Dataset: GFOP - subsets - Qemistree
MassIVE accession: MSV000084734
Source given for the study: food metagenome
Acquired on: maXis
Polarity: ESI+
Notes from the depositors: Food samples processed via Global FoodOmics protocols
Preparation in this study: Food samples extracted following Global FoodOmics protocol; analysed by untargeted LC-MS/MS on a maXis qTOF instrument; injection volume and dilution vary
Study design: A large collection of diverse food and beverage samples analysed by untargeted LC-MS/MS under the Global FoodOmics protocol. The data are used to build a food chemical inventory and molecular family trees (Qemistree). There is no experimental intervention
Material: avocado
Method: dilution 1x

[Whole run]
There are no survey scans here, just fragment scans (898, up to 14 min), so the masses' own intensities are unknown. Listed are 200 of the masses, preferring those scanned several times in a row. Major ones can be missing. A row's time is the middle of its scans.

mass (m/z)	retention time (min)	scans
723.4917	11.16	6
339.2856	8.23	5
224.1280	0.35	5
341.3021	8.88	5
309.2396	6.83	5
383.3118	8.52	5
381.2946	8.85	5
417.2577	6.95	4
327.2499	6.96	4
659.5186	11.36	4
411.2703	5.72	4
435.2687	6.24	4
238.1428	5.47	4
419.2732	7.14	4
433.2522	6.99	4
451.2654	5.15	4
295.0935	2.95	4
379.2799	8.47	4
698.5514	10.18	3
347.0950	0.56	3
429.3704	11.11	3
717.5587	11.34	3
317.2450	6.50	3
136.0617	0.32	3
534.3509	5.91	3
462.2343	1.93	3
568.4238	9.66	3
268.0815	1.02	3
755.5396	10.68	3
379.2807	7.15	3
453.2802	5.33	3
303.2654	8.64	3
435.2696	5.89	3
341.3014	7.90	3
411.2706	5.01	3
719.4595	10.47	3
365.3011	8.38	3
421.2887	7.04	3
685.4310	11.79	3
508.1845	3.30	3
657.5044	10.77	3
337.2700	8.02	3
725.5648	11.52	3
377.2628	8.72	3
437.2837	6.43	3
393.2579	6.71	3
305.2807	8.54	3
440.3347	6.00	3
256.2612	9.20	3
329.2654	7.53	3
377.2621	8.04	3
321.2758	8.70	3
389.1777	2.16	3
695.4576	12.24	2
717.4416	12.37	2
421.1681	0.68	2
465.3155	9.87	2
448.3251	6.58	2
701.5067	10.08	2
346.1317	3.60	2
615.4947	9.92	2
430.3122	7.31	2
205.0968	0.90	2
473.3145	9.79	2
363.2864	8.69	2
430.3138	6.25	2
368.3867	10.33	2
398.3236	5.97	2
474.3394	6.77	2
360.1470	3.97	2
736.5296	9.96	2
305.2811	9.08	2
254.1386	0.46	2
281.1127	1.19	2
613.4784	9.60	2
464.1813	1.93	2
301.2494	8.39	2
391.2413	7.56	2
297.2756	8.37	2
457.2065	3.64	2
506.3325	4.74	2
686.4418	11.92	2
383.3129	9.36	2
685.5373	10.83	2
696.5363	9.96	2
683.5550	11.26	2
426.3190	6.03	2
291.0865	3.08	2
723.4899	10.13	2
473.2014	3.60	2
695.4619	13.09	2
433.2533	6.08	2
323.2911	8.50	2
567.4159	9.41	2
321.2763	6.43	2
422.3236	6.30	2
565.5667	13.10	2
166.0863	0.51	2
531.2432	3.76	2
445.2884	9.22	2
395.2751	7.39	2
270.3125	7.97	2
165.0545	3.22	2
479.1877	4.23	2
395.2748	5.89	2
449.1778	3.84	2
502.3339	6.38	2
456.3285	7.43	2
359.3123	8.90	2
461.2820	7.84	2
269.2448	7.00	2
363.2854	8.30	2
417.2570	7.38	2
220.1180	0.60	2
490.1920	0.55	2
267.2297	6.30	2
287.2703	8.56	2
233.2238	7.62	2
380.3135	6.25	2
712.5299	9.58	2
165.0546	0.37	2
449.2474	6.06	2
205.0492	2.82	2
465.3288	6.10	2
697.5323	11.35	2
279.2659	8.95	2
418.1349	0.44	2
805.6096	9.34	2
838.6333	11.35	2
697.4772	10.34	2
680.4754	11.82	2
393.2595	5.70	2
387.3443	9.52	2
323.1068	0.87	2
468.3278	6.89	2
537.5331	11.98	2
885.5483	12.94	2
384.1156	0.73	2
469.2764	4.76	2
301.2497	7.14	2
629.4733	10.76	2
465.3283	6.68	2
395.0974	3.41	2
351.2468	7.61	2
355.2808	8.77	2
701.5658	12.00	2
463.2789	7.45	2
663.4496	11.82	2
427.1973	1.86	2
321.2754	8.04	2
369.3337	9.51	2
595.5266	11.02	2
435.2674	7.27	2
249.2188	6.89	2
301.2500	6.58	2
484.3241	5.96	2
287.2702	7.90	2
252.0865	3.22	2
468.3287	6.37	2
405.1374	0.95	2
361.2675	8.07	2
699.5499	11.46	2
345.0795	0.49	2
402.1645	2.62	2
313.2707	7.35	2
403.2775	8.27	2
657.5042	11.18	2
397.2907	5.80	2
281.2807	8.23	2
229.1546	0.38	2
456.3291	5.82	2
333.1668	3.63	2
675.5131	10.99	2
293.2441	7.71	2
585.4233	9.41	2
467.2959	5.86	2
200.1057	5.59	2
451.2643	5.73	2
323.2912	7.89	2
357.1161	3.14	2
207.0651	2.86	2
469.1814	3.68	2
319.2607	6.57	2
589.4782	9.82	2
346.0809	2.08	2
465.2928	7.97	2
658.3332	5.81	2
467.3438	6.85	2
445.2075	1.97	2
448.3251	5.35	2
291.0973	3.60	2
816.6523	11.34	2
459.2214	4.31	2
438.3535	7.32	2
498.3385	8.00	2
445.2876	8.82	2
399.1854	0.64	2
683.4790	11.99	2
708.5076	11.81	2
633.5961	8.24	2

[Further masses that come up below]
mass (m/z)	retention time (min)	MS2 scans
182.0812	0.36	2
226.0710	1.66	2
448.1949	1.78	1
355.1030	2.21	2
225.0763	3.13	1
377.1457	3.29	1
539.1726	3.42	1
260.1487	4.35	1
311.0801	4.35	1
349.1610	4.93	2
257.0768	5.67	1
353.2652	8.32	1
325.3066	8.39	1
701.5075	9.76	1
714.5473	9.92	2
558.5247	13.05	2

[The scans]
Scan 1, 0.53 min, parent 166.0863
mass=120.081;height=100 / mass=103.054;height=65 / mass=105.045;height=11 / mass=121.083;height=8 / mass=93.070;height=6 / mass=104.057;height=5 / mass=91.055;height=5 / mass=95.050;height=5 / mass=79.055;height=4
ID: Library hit: Phenylalanine; C9H11NO2; [M+H]+; NC(Cc1ccccc1)C(=O)O.
Peak assignments: m/z 120.081 C8H10N+ phenylalanine immonium; m/z 103.054 C8H7+ loss of CH5NO2; m/z 95.050 C6H7O+ loss of C3H5NO; m/z 93.070 C7H9+ (piece *Cc1ccccc1); m/z 91.055 C7H7+ benzyl/tropylium; m/z 79.055 C6H7+ (piece *c1ccccc1)

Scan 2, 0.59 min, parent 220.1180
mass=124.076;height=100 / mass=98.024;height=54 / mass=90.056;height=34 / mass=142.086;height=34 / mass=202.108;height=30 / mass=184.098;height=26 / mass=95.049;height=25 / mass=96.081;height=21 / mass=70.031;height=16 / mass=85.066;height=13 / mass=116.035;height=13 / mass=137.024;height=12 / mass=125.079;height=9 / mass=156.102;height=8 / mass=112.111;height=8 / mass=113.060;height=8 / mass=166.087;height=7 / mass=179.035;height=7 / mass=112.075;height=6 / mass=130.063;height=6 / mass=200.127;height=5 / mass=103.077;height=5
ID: Level 3: C9H17NO5 | [M+H]+ | pantothenic acid or isomer | CC(C)(CO)C(O)C(=O)NCCC(=O)O.
Peak assignments: m/z 202.108 C9H16NO4+ loss of H2O; m/z 184.098 C9H14NO3+ loss of 2 H2O; m/z 142.086 C7H12NO2+ loss of C2H6O3; m/z 124.076 C7H10NO+; m/z 116.035 C4H6NO3+ loss of C5H12O2; m/z 113.060 C6H9O2+ loss of C3H9NO3; m/z 103.077 C5H11O2+ loss of C4H7NO3; m/z 98.024 C4H4NO2+; m/z 96.081 C6H10N+ loss of C3H8O5; m/z 95.049 C6H7O+; m/z 90.056 C3H8NO2+ loss of C6H10O3; m/z 85.066 C5H9O+ loss of C4H9NO4

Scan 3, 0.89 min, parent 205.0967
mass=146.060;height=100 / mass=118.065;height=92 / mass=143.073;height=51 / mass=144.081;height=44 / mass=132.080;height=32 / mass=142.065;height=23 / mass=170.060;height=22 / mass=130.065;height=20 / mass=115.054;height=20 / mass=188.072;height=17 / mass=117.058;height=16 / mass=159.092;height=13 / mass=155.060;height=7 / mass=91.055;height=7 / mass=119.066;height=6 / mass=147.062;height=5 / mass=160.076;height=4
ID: Tryptophan, C11H12N2O2, [M+H]+, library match (level 2). SMILES C(c1c[nH]c2ccccc12)C(N)C(=O)O.
Peak assignments: m/z 188.072 C11H10NO2+ loss of NH3; m/z 170.060 C11H8NO+ loss of H2O + NH3; m/z 159.092 C10H11N2+ tryptophan immonium; m/z 146.060 C9H8NO+ loss of C2H5NO; m/z 144.081 C10H10N+ loss of CH3NO2; m/z 142.065 C10H8N+ loss of CH5NO2; m/z 132.080 C9H10N+ (piece *Cc1c[nH]c2ccccc12); m/z 130.065 C9H8N+ indolylmethyl (quinolinium); m/z 118.065 C8H8N+ (piece *c1c[nH]c2ccccc12); m/z 115.054 C9H7+ loss of C2H6N2O2; m/z 91.055 C7H7+ loss of C4H6N2O2

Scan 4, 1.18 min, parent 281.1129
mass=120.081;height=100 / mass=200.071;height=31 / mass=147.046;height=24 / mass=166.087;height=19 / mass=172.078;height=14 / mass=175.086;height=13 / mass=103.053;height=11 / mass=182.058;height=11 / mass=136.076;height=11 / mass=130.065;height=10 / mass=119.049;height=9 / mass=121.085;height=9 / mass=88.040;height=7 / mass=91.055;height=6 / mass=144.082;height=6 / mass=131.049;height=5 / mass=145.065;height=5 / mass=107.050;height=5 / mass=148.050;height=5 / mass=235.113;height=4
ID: Tentative: Asp-Phe (C13H16N2O5, [M+H]+), NC(CC(=O)O)C(=O)NC(Cc1ccccc1)C(=O)O, or a close isomer.
Peak assignments: m/z 200.071 C12H10NO2+; m/z 182.058 C12H8NO+; m/z 175.086 C10H11N2O+ loss of C3H6O4; m/z 166.087 C9H12NO2+ loss of C4H5NO3; m/z 145.065 C10H9O+ loss of C3H8N2O4; m/z 144.082 C10H10N+ loss of C3H7NO5; m/z 131.049 C9H7O+ loss of C4H10N2O4; m/z 130.065 C9H8N+ loss of C4H9NO5; m/z 120.081 C8H10N+ loss of C5H7NO5; m/z 107.050 C7H7O+ loss of C6H10N2O4; m/z 103.053 C8H7+ loss of C5H10N2O5; m/z 91.055 C7H7+ loss of C6H10N2O5; m/z 88.040 C3H6NO2+ loss of C10H11NO3

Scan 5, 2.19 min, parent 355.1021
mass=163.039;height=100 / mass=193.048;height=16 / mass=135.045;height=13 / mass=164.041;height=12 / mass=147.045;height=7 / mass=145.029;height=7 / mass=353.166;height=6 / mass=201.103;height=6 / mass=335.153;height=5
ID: [M+H]+ of C16H18O9, probably Chlorogenic Acid, O=C(C=Cc1ccc(O)c(O)c1)OC1CC(O)(C(=O)O)CC(O)C1O. Confidence 0.84.
Chance of each structure for C16H18O9 [M+H]+: 84% Chlorogenic Acid, O=C(C=Cc1ccc(O)c(O)c1)OC1CC(O)(C(=O)O)CC(O)C1O; 4% Cryptochlorogenic acid, O=C(C=Cc1ccc(O)c(O)c1)OC1C(O)CC(O)(C(=O)O)CC1O; 12% none of these
Peak assignments: m/z 193.048 C10H9O4+ loss of C6H10O5; m/z 163.039 C9H7O3+ caffeoyl acylium; m/z 147.045 C9H7O2+ coumaroyl acylium; m/z 145.029 C9H5O2+; m/z 135.045 C8H7O2+ (piece *C=Cc1ccc(O)c(O)c1)

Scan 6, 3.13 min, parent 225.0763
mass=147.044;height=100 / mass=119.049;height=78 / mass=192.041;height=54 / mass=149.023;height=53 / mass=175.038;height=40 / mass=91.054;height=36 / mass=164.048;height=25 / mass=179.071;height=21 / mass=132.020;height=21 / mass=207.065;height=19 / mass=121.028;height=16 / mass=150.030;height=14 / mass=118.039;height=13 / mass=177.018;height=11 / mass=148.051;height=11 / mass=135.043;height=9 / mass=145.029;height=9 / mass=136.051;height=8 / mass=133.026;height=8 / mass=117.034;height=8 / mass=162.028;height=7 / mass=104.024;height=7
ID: Formula C11H12O5, ion [M+H]+. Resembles Sinapic acid (COc1cc(C=CC(=O)O)cc(OC)c1O) but not peak for peak; possibly an isomer.
Peak assignments: m/z 207.065 C11H11O4+ loss of H2O; m/z 179.071 C10H11O3+ loss of CH2O2; m/z 177.018 C9H5O4+; m/z 175.038 C10H7O3+; m/z 149.023 C8H5O3+ loss of C3H8O2; m/z 147.044 C9H7O2+ loss of C2H6O3; m/z 145.029 C9H5O2+; m/z 135.043 C8H7O2+ loss of C3H6O3; m/z 121.028 C7H5O2+ loss of C4H8O3; m/z 119.049 C8H7O+ loss of C3H6O4; m/z 91.054 C7H7+ loss of C4H6O5

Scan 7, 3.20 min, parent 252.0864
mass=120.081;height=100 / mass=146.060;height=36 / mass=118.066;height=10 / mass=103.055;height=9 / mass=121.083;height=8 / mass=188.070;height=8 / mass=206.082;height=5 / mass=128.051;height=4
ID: [M+H]+ of C12H13NO5; best candidate, uncertain: n-carboxyacetyl-d-phenylalanine, O=C(O)CC(=O)NC(Cc1ccccc1)C(=O)O. Confidence 0.52.
Chance of each structure for C12H13NO5 [M+H]+: 52% n-carboxyacetyl-d-phenylalanine, O=C(O)CC(=O)NC(Cc1ccccc1)C(=O)O; 48% none of these
Peak assignments: m/z 206.082 C11H12NO3+ loss of CH2O2; m/z 188.070 C11H10NO2+ loss of CH2O2 + H2O; m/z 146.060 C9H8NO+ loss of C3H6O4; m/z 128.051 C9H6N+ loss of C3H8O5; m/z 120.081 C8H10N+ loss of C4H4O5; m/z 118.066 C8H8N+ loss of C4H6O5; m/z 103.055 C8H7+ loss of C4H7NO5

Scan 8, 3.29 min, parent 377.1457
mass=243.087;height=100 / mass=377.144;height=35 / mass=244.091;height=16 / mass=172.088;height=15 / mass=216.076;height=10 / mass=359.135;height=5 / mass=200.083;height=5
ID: Formula C17H20N4O6, ion [M+H]+. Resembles Riboflavin (Cc1cc2nc3c(=O)[nH]c(=O)nc-3n(CC(O)C(O)C(O)CO)c2cc1C) but not peak for peak; possibly an isomer.
Peak assignments: m/z 377.144 C17H21N4O6+ precursor; m/z 359.135 C17H19N4O5+ loss of H2O; m/z 172.088 C10H10N3+

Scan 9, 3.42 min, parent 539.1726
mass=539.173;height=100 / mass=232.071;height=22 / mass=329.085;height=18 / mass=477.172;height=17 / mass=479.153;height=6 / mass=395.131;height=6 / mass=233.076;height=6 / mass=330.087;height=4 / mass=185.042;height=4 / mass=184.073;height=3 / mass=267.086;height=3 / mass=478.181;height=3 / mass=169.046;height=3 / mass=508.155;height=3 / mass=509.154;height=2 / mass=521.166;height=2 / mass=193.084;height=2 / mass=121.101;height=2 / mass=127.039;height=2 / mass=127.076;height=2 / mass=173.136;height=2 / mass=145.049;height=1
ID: [M+Na]+ of C23H32O13; a weak lead is COc1cc(C=CCO)cc(OC)c1OC1OC(COC(=O)CC(C)(O)CC(=O)O)C(O)C(O)C1O or something close to it. Confidence 0.54. Likely class: Saccharolipids.
Peak assignments: m/z 539.173 C23H32NaO13+ precursor; m/z 521.166 C23H30NaO12+ loss of H2O; m/z 479.153 C21H28NaO11+ loss of C2H4O2; m/z 477.172 C22H30NaO10+ loss of CH2O3; m/z 185.042 C6H10NaO5+; m/z 169.046 C6H10NaO4+; m/z 127.076 C7H11O2+; m/z 127.039 C6H7O3+; m/z 121.101 C9H13+

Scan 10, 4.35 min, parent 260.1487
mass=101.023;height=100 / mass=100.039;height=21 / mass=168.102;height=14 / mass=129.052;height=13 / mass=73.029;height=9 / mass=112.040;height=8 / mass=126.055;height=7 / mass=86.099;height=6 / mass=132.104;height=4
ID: Likely 2-[(4-ethoxy-4-oxobutanoyl)amino]-4-methylpentanoic acid, CCOC(=O)CCC(=O)NC(CC(C)C)C(=O)O or a close isomer (C12H21NO5, [M+H]+). Confidence 0.81.
Peak assignments: m/z 168.102 C9H14NO2+ loss of C3H8O3; m/z 132.104 C6H14NO2+ loss of C6H8O3; m/z 126.055 C6H8NO2+ loss of C6H14O3; m/z 112.040 C5H6NO2+ loss of C7H16O3; m/z 101.023 C4H5O3+ loss of C8H17NO2; m/z 100.039 C4H6NO2+ loss of C8H16O3; m/z 73.029 C3H5O2+ loss of C9H17NO3

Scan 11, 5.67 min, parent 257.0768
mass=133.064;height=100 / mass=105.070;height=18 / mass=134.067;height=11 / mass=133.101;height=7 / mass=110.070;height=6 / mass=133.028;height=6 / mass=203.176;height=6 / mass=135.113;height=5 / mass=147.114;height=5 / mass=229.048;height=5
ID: [M+Na]+ of C13H14O4; best candidate, uncertain: 1'-Acetoxychavicol acetate, C=CC(OC(C)=O)c1ccc(OC(C)=O)cc1. Confidence 0.60.
Chance of each structure for C13H14O4 [M+Na]+: 60% 1'-Acetoxychavicol acetate, C=CC(OC(C)=O)c1ccc(OC(C)=O)cc1; 5% 4-hydroxy cinnamyl alcohol diacetate, CC(=O)OCC=Cc1ccc(OC(C)=O)cc1; 35% none of these
Peak assignments: m/z 229.048 C11H10NaO4+ loss of C2H4; m/z 133.101 C10H13+ loss of C3HNaO4; m/z 133.028 C8H5O2+ loss of C5H9NaO2; m/z 105.070 C8H9+ loss of C5H5NaO4

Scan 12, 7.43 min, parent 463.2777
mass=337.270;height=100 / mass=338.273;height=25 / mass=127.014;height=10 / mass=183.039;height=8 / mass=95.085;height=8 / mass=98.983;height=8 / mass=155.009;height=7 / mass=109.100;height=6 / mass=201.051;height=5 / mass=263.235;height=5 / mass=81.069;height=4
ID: [M+H]+ of C23H43O7P; a weak lead is CCCCCC=CCC=CCCCCCCCC(=O)OCC(O)COP(=O)(O)OCC or something close to it. Confidence 0.53.
Chance of each structure for C23H43O7P [M+H]+: 41% CCCCCC=CCC=CCCCCCCCC(=O)OCC(O)COP(=O)(O)OCC; 5% CCCCCC=CCC=CCCCCCCCC(=O)OC(CO)COP(=O)(O)OCC (in silico); 54% none of these
Peak assignments: m/z 337.270 C21H37O3+ loss of C2H7O4P; m/z 263.235 C18H31O+; m/z 201.051 C5H14O6P+; m/z 155.009 C3H8O5P+; m/z 127.014 C2H8O4P+; m/z 109.100 C8H13+; m/z 98.983 H4O4P+; m/z 95.085 C7H11+; m/z 81.069 C6H9+

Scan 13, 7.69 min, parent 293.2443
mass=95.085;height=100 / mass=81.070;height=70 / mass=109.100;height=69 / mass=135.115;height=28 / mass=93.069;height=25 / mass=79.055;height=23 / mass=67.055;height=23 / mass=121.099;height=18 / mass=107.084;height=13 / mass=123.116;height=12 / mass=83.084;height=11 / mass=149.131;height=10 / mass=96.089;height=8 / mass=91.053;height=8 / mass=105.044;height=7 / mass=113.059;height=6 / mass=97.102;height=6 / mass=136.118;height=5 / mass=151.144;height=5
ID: A weak lead: FA 18:3 methyl ester, C19H32O2, [M+H]+. Confidence 0.56.
Peak assignments: m/z 149.131 C11H17+ loss of C8H16O2; m/z 135.115 C10H15+ loss of C9H18O2; m/z 123.116 C9H15+ loss of C10H18O2; m/z 113.059 C6H9O2+ loss of C13H24; m/z 109.100 C8H13+ loss of C11H20O2; m/z 107.084 C8H11+ loss of C11H22O2; m/z 97.102 C7H13+ loss of C12H20O2; m/z 95.085 C7H11+ loss of C12H22O2; m/z 93.069 C7H9+; m/z 91.053 C7H7+; m/z 83.084 C6H11+; m/z 81.070 C6H9+; m/z 79.055 C6H7+; m/z 67.055 C5H7+

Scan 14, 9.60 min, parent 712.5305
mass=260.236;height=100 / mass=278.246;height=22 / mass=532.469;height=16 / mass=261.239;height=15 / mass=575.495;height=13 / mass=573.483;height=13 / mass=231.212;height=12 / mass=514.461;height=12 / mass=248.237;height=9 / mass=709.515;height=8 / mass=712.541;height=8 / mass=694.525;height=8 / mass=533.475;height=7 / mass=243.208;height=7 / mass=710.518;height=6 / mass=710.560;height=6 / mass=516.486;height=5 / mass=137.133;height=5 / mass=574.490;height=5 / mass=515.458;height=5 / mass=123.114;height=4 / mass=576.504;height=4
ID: A weak lead: HexCer 34:3;O3, C40H73NO9, [M+H]+. This scan alone may not settle the call. Confidence 0.60.
Peak assignments: m/z 712.541 C40H74NO9+ precursor; m/z 694.525 C40H72NO8+ loss of H2O; m/z 576.504 C36H66NO4+ loss of C4H8O5; m/z 574.490 C36H64NO4+ loss of C4H10O5; m/z 573.483 C37H65O4+ loss of C3H9NO5; m/z 532.469 C34H62NO3+ loss of C6H12O6; m/z 515.458 C38H59+; m/z 514.461 C34H60NO2+ loss of C6H14O7; m/z 278.246 C18H32NO+; m/z 260.236 C18H30N+; m/z 248.237 C17H30N+; m/z 243.208 C18H27+; m/z 231.212 C17H27+; m/z 137.133 C10H17+

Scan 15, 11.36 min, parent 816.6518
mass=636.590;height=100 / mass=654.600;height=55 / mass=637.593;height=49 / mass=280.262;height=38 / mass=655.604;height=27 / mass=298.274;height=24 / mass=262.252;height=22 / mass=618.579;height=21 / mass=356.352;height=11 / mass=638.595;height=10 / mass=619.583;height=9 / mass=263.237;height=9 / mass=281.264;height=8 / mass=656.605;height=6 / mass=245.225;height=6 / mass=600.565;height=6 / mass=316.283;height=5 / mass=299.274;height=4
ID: A weak lead: HexCer 40:1;O4, C46H89NO10, [M+H]+. Confidence 0.67.
Peak assignments: m/z 654.600 C40H80NO5+ loss of C6H10O5; m/z 636.590 C40H78NO4+ loss of C6H12O6; m/z 618.579 C40H76NO3+ loss of C6H14O7; m/z 356.352 C22H46NO2+; m/z 316.283 C18H38NO3+; m/z 299.274 C22H35+; m/z 298.274 C18H36NO2+; m/z 280.262 C18H34NO+; m/z 263.237 C18H31O+; m/z 262.252 C18H32N+; m/z 245.225 C18H29+

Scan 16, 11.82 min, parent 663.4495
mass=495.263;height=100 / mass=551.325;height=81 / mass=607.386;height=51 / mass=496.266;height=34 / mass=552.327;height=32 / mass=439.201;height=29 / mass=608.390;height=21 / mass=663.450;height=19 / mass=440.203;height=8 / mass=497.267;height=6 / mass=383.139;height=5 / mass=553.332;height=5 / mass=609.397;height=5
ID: Level 2: Tris(2,4-di-tert-butylphenyl)phosphate | C42H63O4P | [M+H]+ | CC(C)(C)c1ccc(OP(=O)(Oc2ccc(C(C)(C)C)cc2C(C)(C)C)Oc2ccc(C(C)(C)C)cc2C(C)(C)C)c(C(C)(C)C)c1.
Peak assignments: m/z 663.450 C42H64O4P+ precursor; m/z 551.325 C34H48O4P+ loss of C8H16; m/z 495.263 C30H40O4P+ loss of C12H24; m/z 439.201 C26H32O4P+; m/z 383.139 C22H24O4P+

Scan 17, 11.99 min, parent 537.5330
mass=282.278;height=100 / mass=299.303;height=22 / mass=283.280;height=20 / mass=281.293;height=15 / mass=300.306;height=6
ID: [M+H]+ of C34H68N2O2; a weak lead is N-[2-(hexadecanoylamino)ethyl]hexadecanamide, CCCCCCCCCCCCCCCC(=O)NCCNC(=O)CCCCCCCCCCCCCCC or something close to it. Confidence 0.68.
Peak assignments: m/z 299.303 C18H39N2O+; m/z 282.278 C18H36NO+; m/z 281.293 C18H37N2+

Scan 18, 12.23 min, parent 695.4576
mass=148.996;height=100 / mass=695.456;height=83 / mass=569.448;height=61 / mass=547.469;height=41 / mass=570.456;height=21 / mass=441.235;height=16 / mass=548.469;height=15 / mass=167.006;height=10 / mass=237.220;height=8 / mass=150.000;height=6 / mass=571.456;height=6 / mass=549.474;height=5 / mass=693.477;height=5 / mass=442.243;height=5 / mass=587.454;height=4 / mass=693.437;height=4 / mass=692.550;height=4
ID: [M+Na]+ of C37H69O8P: CCCCCCC=CCCCCCCCC(=O)OCC(COP(=O)(O)OCC)OC(=O)CCCCCCCC=CCCCCCC, or an isomer much like it. Confidence 0.91. Likely class: Glycerophospholipids.
Chance of each structure for C37H69O8P [M+Na]+: 22% CCCCCCC=CCCCCCCCC(=O)OCC(COP(=O)(O)OCC)OC(=O)CCCCCCCC=CCCCCCC; 8% CCCCC=CCCCCCCCC(=O)OCC(COP(=O)(O)OCC)OC(=O)CCCCCCCC=CCCCCCCCC; 7% CCCCCC=CCCCCCCCC(=O)OCC(COP(=O)(O)OCC)OC(=O)CCCCCCCC=CCCCCCCC; 5% CCCCCCC=CCC=CCCCCCCCC(=O)OC(COC(=O)CCCCCCCCCCCC)COP(=O)(O)OCC; 58% none of these
Peak assignments: m/z 695.456 C37H69NaO8P+ precursor; m/z 148.996 C2H7NaO4P+

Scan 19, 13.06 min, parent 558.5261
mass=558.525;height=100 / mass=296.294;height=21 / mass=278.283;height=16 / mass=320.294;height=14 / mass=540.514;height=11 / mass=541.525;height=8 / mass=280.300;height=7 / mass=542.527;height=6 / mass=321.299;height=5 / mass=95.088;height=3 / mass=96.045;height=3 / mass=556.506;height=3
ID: A weak lead: Cer 37:3;O2, C37H69NO3, [M+H-H2O]+. Confidence 0.61.
Peak assignments: m/z 558.525 C37H68NO2+ precursor; m/z 540.514 C37H66NO+ loss of H2O; m/z 320.294 C21H38NO+; m/z 296.294 C19H38NO+; m/z 280.300 C19H38N+; m/z 278.283 C19H36N+; m/z 96.045 C5H6NO+

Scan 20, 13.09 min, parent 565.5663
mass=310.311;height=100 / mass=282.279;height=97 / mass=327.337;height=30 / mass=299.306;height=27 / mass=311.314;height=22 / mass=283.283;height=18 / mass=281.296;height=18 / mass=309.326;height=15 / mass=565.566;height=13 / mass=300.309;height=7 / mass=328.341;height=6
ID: [M+H]+ of C36H72N2O2; a weak lead is N-[2-(hexadecanoylamino)ethyl]octadecanamide, CCCCCCCCCCCCCCCCCC(=O)NCCNC(=O)CCCCCCCCCCCCCCC or something close to it. Confidence 0.64.
Peak assignments: m/z 565.566 C36H73N2O2+ precursor; m/z 327.337 C20H43N2O+; m/z 310.311 C20H40NO+; m/z 309.326 C20H41N2+; m/z 299.306 C18H39N2O+; m/z 282.279 C18H36NO+; m/z 281.296 C18H37N2+

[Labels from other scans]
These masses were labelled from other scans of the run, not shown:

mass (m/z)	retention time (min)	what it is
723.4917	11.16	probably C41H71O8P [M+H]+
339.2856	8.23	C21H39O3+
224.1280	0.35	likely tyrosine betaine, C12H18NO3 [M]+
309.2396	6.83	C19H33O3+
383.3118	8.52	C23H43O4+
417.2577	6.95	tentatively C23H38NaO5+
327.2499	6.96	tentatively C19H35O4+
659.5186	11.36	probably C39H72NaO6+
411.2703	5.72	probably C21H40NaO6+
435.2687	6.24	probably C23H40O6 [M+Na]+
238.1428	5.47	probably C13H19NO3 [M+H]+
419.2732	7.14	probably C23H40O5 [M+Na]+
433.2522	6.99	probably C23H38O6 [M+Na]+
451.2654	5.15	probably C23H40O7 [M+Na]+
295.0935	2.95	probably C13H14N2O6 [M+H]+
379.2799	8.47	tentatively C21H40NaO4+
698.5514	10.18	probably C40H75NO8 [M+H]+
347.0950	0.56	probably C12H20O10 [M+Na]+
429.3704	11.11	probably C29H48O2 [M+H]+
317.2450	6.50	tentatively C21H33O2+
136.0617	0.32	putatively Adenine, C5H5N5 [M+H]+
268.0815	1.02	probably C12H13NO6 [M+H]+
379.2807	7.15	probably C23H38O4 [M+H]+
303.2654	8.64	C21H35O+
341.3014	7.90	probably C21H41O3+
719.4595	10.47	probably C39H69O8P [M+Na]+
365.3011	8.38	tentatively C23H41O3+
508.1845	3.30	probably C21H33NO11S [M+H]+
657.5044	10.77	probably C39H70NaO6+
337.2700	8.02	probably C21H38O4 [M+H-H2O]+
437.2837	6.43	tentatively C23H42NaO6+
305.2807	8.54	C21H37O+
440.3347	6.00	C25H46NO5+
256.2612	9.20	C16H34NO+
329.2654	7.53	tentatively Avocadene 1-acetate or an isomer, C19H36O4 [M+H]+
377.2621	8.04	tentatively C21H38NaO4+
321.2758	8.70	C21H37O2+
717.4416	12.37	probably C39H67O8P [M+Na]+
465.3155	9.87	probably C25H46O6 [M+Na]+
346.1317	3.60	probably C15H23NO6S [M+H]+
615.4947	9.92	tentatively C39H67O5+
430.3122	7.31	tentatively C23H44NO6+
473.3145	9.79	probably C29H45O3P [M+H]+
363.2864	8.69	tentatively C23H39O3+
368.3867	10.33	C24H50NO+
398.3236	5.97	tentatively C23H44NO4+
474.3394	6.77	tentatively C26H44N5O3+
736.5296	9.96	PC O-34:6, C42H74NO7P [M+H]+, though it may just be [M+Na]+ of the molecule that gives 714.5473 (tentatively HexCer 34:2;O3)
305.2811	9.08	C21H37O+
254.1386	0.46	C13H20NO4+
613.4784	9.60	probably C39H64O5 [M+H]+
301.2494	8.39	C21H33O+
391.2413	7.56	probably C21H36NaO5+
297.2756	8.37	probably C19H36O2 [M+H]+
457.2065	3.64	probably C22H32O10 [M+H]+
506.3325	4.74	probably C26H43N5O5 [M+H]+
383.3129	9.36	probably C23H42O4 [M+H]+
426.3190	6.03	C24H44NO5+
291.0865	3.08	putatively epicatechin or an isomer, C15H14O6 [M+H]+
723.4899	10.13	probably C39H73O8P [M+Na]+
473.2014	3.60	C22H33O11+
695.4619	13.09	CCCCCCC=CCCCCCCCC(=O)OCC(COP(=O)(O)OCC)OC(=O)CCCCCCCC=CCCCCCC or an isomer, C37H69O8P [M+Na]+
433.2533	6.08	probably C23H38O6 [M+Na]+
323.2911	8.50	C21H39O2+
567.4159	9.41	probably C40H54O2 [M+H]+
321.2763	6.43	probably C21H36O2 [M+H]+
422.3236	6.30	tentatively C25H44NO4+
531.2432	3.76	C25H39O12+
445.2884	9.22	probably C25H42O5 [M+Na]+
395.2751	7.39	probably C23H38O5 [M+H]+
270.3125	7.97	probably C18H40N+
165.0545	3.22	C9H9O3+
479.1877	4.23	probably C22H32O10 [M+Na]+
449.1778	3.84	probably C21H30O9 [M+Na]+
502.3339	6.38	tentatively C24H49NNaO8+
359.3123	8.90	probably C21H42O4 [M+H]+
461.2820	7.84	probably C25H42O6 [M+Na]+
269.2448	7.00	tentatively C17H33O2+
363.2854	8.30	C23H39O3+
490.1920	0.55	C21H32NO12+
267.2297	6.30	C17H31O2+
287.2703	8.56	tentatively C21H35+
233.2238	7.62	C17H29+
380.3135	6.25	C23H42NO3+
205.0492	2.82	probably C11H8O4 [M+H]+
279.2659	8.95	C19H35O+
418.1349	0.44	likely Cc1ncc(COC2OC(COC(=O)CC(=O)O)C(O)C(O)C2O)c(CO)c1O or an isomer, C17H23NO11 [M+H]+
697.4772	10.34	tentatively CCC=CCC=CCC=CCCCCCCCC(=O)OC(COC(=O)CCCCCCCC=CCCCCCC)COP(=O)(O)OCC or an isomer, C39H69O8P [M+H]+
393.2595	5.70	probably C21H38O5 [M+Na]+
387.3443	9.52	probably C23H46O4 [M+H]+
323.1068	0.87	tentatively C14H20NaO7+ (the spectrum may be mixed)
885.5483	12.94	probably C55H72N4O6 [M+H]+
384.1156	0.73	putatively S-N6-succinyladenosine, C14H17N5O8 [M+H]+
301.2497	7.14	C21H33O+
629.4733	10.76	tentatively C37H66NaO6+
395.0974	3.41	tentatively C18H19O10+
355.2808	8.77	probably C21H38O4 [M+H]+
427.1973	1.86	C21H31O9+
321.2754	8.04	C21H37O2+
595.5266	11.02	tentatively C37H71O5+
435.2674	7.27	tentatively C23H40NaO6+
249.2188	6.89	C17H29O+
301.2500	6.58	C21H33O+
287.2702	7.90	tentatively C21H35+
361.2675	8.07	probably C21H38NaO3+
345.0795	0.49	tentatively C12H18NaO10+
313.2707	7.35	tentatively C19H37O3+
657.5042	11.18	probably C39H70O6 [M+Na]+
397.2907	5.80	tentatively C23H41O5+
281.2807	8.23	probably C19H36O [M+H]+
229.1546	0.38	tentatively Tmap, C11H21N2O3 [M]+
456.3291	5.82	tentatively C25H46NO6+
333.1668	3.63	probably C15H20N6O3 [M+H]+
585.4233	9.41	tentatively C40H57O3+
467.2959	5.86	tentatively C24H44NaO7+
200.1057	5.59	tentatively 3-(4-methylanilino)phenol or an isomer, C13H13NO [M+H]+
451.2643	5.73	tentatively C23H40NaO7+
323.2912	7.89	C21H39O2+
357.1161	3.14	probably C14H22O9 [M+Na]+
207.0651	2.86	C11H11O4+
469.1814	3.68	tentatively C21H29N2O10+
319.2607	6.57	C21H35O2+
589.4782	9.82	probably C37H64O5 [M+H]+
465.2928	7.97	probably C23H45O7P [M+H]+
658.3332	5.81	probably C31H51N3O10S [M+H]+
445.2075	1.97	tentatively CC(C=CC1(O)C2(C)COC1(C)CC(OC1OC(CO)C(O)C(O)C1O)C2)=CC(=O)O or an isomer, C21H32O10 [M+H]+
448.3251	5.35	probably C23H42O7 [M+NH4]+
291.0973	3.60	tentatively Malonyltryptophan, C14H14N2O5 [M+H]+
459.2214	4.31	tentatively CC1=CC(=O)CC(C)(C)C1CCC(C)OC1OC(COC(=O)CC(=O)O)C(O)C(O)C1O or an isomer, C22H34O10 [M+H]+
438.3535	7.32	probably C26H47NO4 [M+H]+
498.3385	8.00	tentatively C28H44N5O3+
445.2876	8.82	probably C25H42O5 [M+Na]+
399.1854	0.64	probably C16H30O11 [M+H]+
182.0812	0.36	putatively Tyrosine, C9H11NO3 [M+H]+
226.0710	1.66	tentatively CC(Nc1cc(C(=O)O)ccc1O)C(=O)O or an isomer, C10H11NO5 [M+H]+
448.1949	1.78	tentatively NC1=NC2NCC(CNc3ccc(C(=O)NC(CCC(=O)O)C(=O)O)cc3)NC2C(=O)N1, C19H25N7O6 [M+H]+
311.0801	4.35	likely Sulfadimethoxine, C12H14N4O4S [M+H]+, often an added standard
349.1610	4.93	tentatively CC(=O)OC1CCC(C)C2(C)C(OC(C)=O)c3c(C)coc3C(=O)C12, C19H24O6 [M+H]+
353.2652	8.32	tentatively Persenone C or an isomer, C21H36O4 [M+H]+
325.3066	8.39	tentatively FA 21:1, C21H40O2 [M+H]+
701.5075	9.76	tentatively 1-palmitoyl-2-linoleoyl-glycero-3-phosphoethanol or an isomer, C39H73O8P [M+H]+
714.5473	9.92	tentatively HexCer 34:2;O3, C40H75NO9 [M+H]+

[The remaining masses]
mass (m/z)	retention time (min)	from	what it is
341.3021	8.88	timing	probably [M+H-H2O]+ of the molecule that gives 359.3123 (C21H42O4)
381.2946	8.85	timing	probably [M+Na]+ of the molecule that gives 359.3123 (C21H42O4)
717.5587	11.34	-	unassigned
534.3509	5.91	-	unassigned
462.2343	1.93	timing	probably [M+NH4]+ of the molecule that gives 445.2075 (C21H32O10)
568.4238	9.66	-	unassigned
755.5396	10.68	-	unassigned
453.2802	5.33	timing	probably [M+Na]+ of the molecule that gives 448.3251 (C23H42O7)
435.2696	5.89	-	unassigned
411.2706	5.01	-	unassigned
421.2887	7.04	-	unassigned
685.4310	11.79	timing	probably [M+Na]+ of the molecule that gives 663.4496 (putatively Tris(2,4-di-tert-butylphenyl)phosphate), usually a lab contaminant
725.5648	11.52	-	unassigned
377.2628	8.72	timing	probably [M+Na]+ of the molecule that gives 355.2808 (C21H38O4)
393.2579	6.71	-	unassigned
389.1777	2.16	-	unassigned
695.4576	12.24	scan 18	CCCCCCC=CCCCCCCCC(=O)OCC(COP(=O)(O)OCC)OC(=O)CCCCCCCC=CCCCCCC or an isomer, C37H69O8P [M+Na]+
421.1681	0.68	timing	probably [M+Na]+ of the molecule that gives 399.1854 (C16H30O11)
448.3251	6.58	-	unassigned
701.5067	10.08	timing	probably [M+H]+ of the molecule that gives 723.4899 (C39H73O8P)
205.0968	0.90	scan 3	putatively Tryptophan, C11H12N2O2 [M+H]+
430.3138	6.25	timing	probably [M+NH4]+ of the molecule that gives 435.2687 (C23H40O6)
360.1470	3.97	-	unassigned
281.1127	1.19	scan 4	tentatively Asp-Phe or an isomer, C13H16N2O5 [M+H]+
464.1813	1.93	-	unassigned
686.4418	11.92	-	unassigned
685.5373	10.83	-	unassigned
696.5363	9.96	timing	probably [M+H-H2O]+ of the molecule that gives 714.5473 (tentatively HexCer 34:2;O3)
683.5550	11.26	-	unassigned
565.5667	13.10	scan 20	tentatively N-[2-(hexadecanoylamino)ethyl]octadecanamide or an isomer, C36H72N2O2 [M+H]+, usually a lab contaminant
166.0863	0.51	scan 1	putatively Phenylalanine, C9H11NO2 [M+H]+
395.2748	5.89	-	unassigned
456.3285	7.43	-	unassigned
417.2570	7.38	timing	probably [M+Na]+ of the molecule that gives 395.2751 (C23H38O5)
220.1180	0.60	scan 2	tentatively pantothenic acid or an isomer, C9H17NO5 [M+H]+
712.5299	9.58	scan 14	tentatively HexCer 34:3;O3, C40H73NO9 [M+H]+
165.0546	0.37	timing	probably [M+H-NH3]+ of the molecule that gives 182.0812 (putatively Tyrosine)
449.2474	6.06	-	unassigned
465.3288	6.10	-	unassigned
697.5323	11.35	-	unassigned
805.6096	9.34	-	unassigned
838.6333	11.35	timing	probably [M+Na]+ of the molecule that gives 816.6523 (tentatively HexCer 40:1;O4)
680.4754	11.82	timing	probably [M+NH4]+ of the molecule that gives 663.4496 (putatively Tris(2,4-di-tert-butylphenyl)phosphate), usually a lab contaminant
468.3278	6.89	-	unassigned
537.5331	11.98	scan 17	tentatively N-[2-(hexadecanoylamino)ethyl]hexadecanamide or an isomer, C34H68N2O2 [M+H]+, usually a lab contaminant
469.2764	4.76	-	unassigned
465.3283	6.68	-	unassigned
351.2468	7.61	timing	probably [M+Na]+ of the molecule that gives 329.2654 (tentatively Avocadene 1-acetate or an isomer)
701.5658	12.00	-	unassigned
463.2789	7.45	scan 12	tentatively CCCCCC=CCC=CCCCCCCCC(=O)OCC(O)COP(=O)(O)OCC or an isomer, C23H43O7P [M+H]+
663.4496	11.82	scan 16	putatively Tris(2,4-di-tert-butylphenyl)phosphate, C42H63O4P [M+H]+, usually a lab contaminant
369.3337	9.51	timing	probably [M+H-H2O]+ of the molecule that gives 387.3443 (C23H46O4)
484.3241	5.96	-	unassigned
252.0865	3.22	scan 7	tentatively n-carboxyacetyl-d-phenylalanine, C12H13NO5 [M+H]+
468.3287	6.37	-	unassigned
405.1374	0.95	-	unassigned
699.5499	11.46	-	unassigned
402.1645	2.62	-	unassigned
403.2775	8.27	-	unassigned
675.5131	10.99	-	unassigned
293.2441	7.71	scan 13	tentatively FA 18:3 methyl ester, C19H32O2 [M+H]+
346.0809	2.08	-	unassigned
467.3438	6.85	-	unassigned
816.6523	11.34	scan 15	tentatively HexCer 40:1;O4, C46H89NO10 [M+H]+
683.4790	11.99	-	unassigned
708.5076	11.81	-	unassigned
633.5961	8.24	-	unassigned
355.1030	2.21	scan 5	likely Chlorogenic Acid, C16H18O9 [M+H]+
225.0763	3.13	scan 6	tentatively Sinapic acid or an isomer, C11H12O5 [M+H]+
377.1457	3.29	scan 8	tentatively Riboflavin or an isomer, C17H20N4O6 [M+H]+
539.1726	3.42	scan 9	tentatively COc1cc(C=CCO)cc(OC)c1OC1OC(COC(=O)CC(C)(O)CC(=O)O)C(O)C(O)C1O or an isomer, C23H32O13 [M+Na]+
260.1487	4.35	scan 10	likely 2-[(4-ethoxy-4-oxobutanoyl)amino]-4-methylpentanoic acid or an isomer, C12H21NO5 [M+H]+
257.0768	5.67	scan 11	tentatively 1'-Acetoxychavicol acetate, C13H14O4 [M+Na]+
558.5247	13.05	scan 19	tentatively Cer 37:3;O2, C37H69NO3 [M+H-H2O]+

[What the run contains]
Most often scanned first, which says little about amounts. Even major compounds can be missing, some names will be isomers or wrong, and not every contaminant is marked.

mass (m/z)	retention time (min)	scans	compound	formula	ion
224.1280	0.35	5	likely tyrosine betaine	C12H18NO3	[M]+
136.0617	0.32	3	putatively Adenine	C5H5N5	[M+H]+
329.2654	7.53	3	tentatively Avocadene 1-acetate or an isomer	C19H36O4	[M+H]+
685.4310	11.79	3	putatively Tris(2,4-di-tert-butylphenyl)phosphate, usually a lab contaminant	C42H63O4P	probably [M+Na]+
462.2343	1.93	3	tentatively CC(C=CC1(O)C2(C)COC1(C)CC(OC1OC(CO)C(O)C(O)C1O)C2)=CC(=O)O or an isomer	C21H32O10	probably [M+NH4]+
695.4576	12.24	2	CCCCCCC=CCCCCCCCC(=O)OCC(COP(=O)(O)OCC)OC(=O)CCCCCCCC=CCCCCCC or an isomer	C37H69O8P	[M+Na]+
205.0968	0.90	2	putatively Tryptophan	C11H12N2O2	[M+H]+
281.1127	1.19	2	tentatively Asp-Phe or an isomer	C13H16N2O5	[M+H]+
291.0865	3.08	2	putatively epicatechin or an isomer	C15H14O6	[M+H]+
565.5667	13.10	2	tentatively N-[2-(hexadecanoylamino)ethyl]octadecanamide or an isomer, usually a lab contaminant	C36H72N2O2	[M+H]+
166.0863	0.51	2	putatively Phenylalanine	C9H11NO2	[M+H]+
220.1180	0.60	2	tentatively pantothenic acid or an isomer	C9H17NO5	[M+H]+
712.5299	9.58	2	tentatively HexCer 34:3;O3	C40H73NO9	[M+H]+
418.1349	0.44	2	likely Cc1ncc(COC2OC(COC(=O)CC(=O)O)C(O)C(O)C2O)c(CO)c1O or an isomer	C17H23NO11	[M+H]+
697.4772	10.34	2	tentatively CCC=CCC=CCC=CCCCCCCCC(=O)OC(COC(=O)CCCCCCCC=CCCCCCC)COP(=O)(O)OCC or an isomer	C39H69O8P	[M+H]+
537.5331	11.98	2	tentatively N-[2-(hexadecanoylamino)ethyl]hexadecanamide or an isomer, usually a lab contaminant	C34H68N2O2	[M+H]+
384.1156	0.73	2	putatively S-N6-succinyladenosine	C14H17N5O8	[M+H]+
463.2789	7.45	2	tentatively CCCCCC=CCC=CCCCCCCCC(=O)OCC(O)COP(=O)(O)OCC or an isomer	C23H43O7P	[M+H]+
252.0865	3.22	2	tentatively n-carboxyacetyl-d-phenylalanine	C12H13NO5	[M+H]+
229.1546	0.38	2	tentatively Tmap	C11H21N2O3	[M]+
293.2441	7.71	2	tentatively FA 18:3 methyl ester	C19H32O2	[M+H]+
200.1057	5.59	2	tentatively 3-(4-methylanilino)phenol or an isomer	C13H13NO	[M+H]+
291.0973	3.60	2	tentatively Malonyltryptophan	C14H14N2O5	[M+H]+
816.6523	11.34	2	tentatively HexCer 40:1;O4	C46H89NO10	[M+H]+
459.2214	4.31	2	tentatively CC1=CC(=O)CC(C)(C)C1CCC(C)OC1OC(COC(=O)CC(=O)O)C(O)C(O)C1O or an isomer	C22H34O10	[M+H]+
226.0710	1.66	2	tentatively CC(Nc1cc(C(=O)O)ccc1O)C(=O)O or an isomer	C10H11NO5	[M+H]+
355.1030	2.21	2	likely Chlorogenic Acid	C16H18O9	[M+H]+
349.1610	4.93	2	tentatively CC(=O)OC1CCC(C)C2(C)C(OC(C)=O)c3c(C)coc3C(=O)C12	C19H24O6	[M+H]+
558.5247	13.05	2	tentatively Cer 37:3;O2	C37H69NO3	[M+H-H2O]+
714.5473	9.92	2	tentatively HexCer 34:2;O3	C40H75NO9	[M+H]+
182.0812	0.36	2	putatively Tyrosine	C9H11NO3	[M+H]+
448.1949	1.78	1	tentatively NC1=NC2NCC(CNc3ccc(C(=O)NC(CCC(=O)O)C(=O)O)cc3)NC2C(=O)N1	C19H25N7O6	[M+H]+
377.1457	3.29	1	tentatively Riboflavin or an isomer	C17H20N4O6	[M+H]+
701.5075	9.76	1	tentatively 1-palmitoyl-2-linoleoyl-glycero-3-phosphoethanol or an isomer	C39H73O8P	[M+H]+
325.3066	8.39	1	tentatively FA 21:1	C21H40O2	[M+H]+
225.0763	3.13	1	tentatively Sinapic acid or an isomer	C11H12O5	[M+H]+
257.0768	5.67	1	tentatively 1'-Acetoxychavicol acetate	C13H14O4	[M+Na]+
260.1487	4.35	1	likely 2-[(4-ethoxy-4-oxobutanoyl)amino]-4-methylpentanoic acid or an isomer	C12H21NO5	[M+H]+
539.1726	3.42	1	tentatively COc1cc(C=CCO)cc(OC)c1OC1OC(COC(=O)CC(C)(O)CC(=O)O)C(O)C(O)C1O or an isomer	C23H32O13	[M+Na]+
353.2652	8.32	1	tentatively Persenone C or an isomer	C21H36O4	[M+H]+
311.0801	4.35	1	likely Sulfadimethoxine, often an added standard	C12H14N4O4S	[M+H]+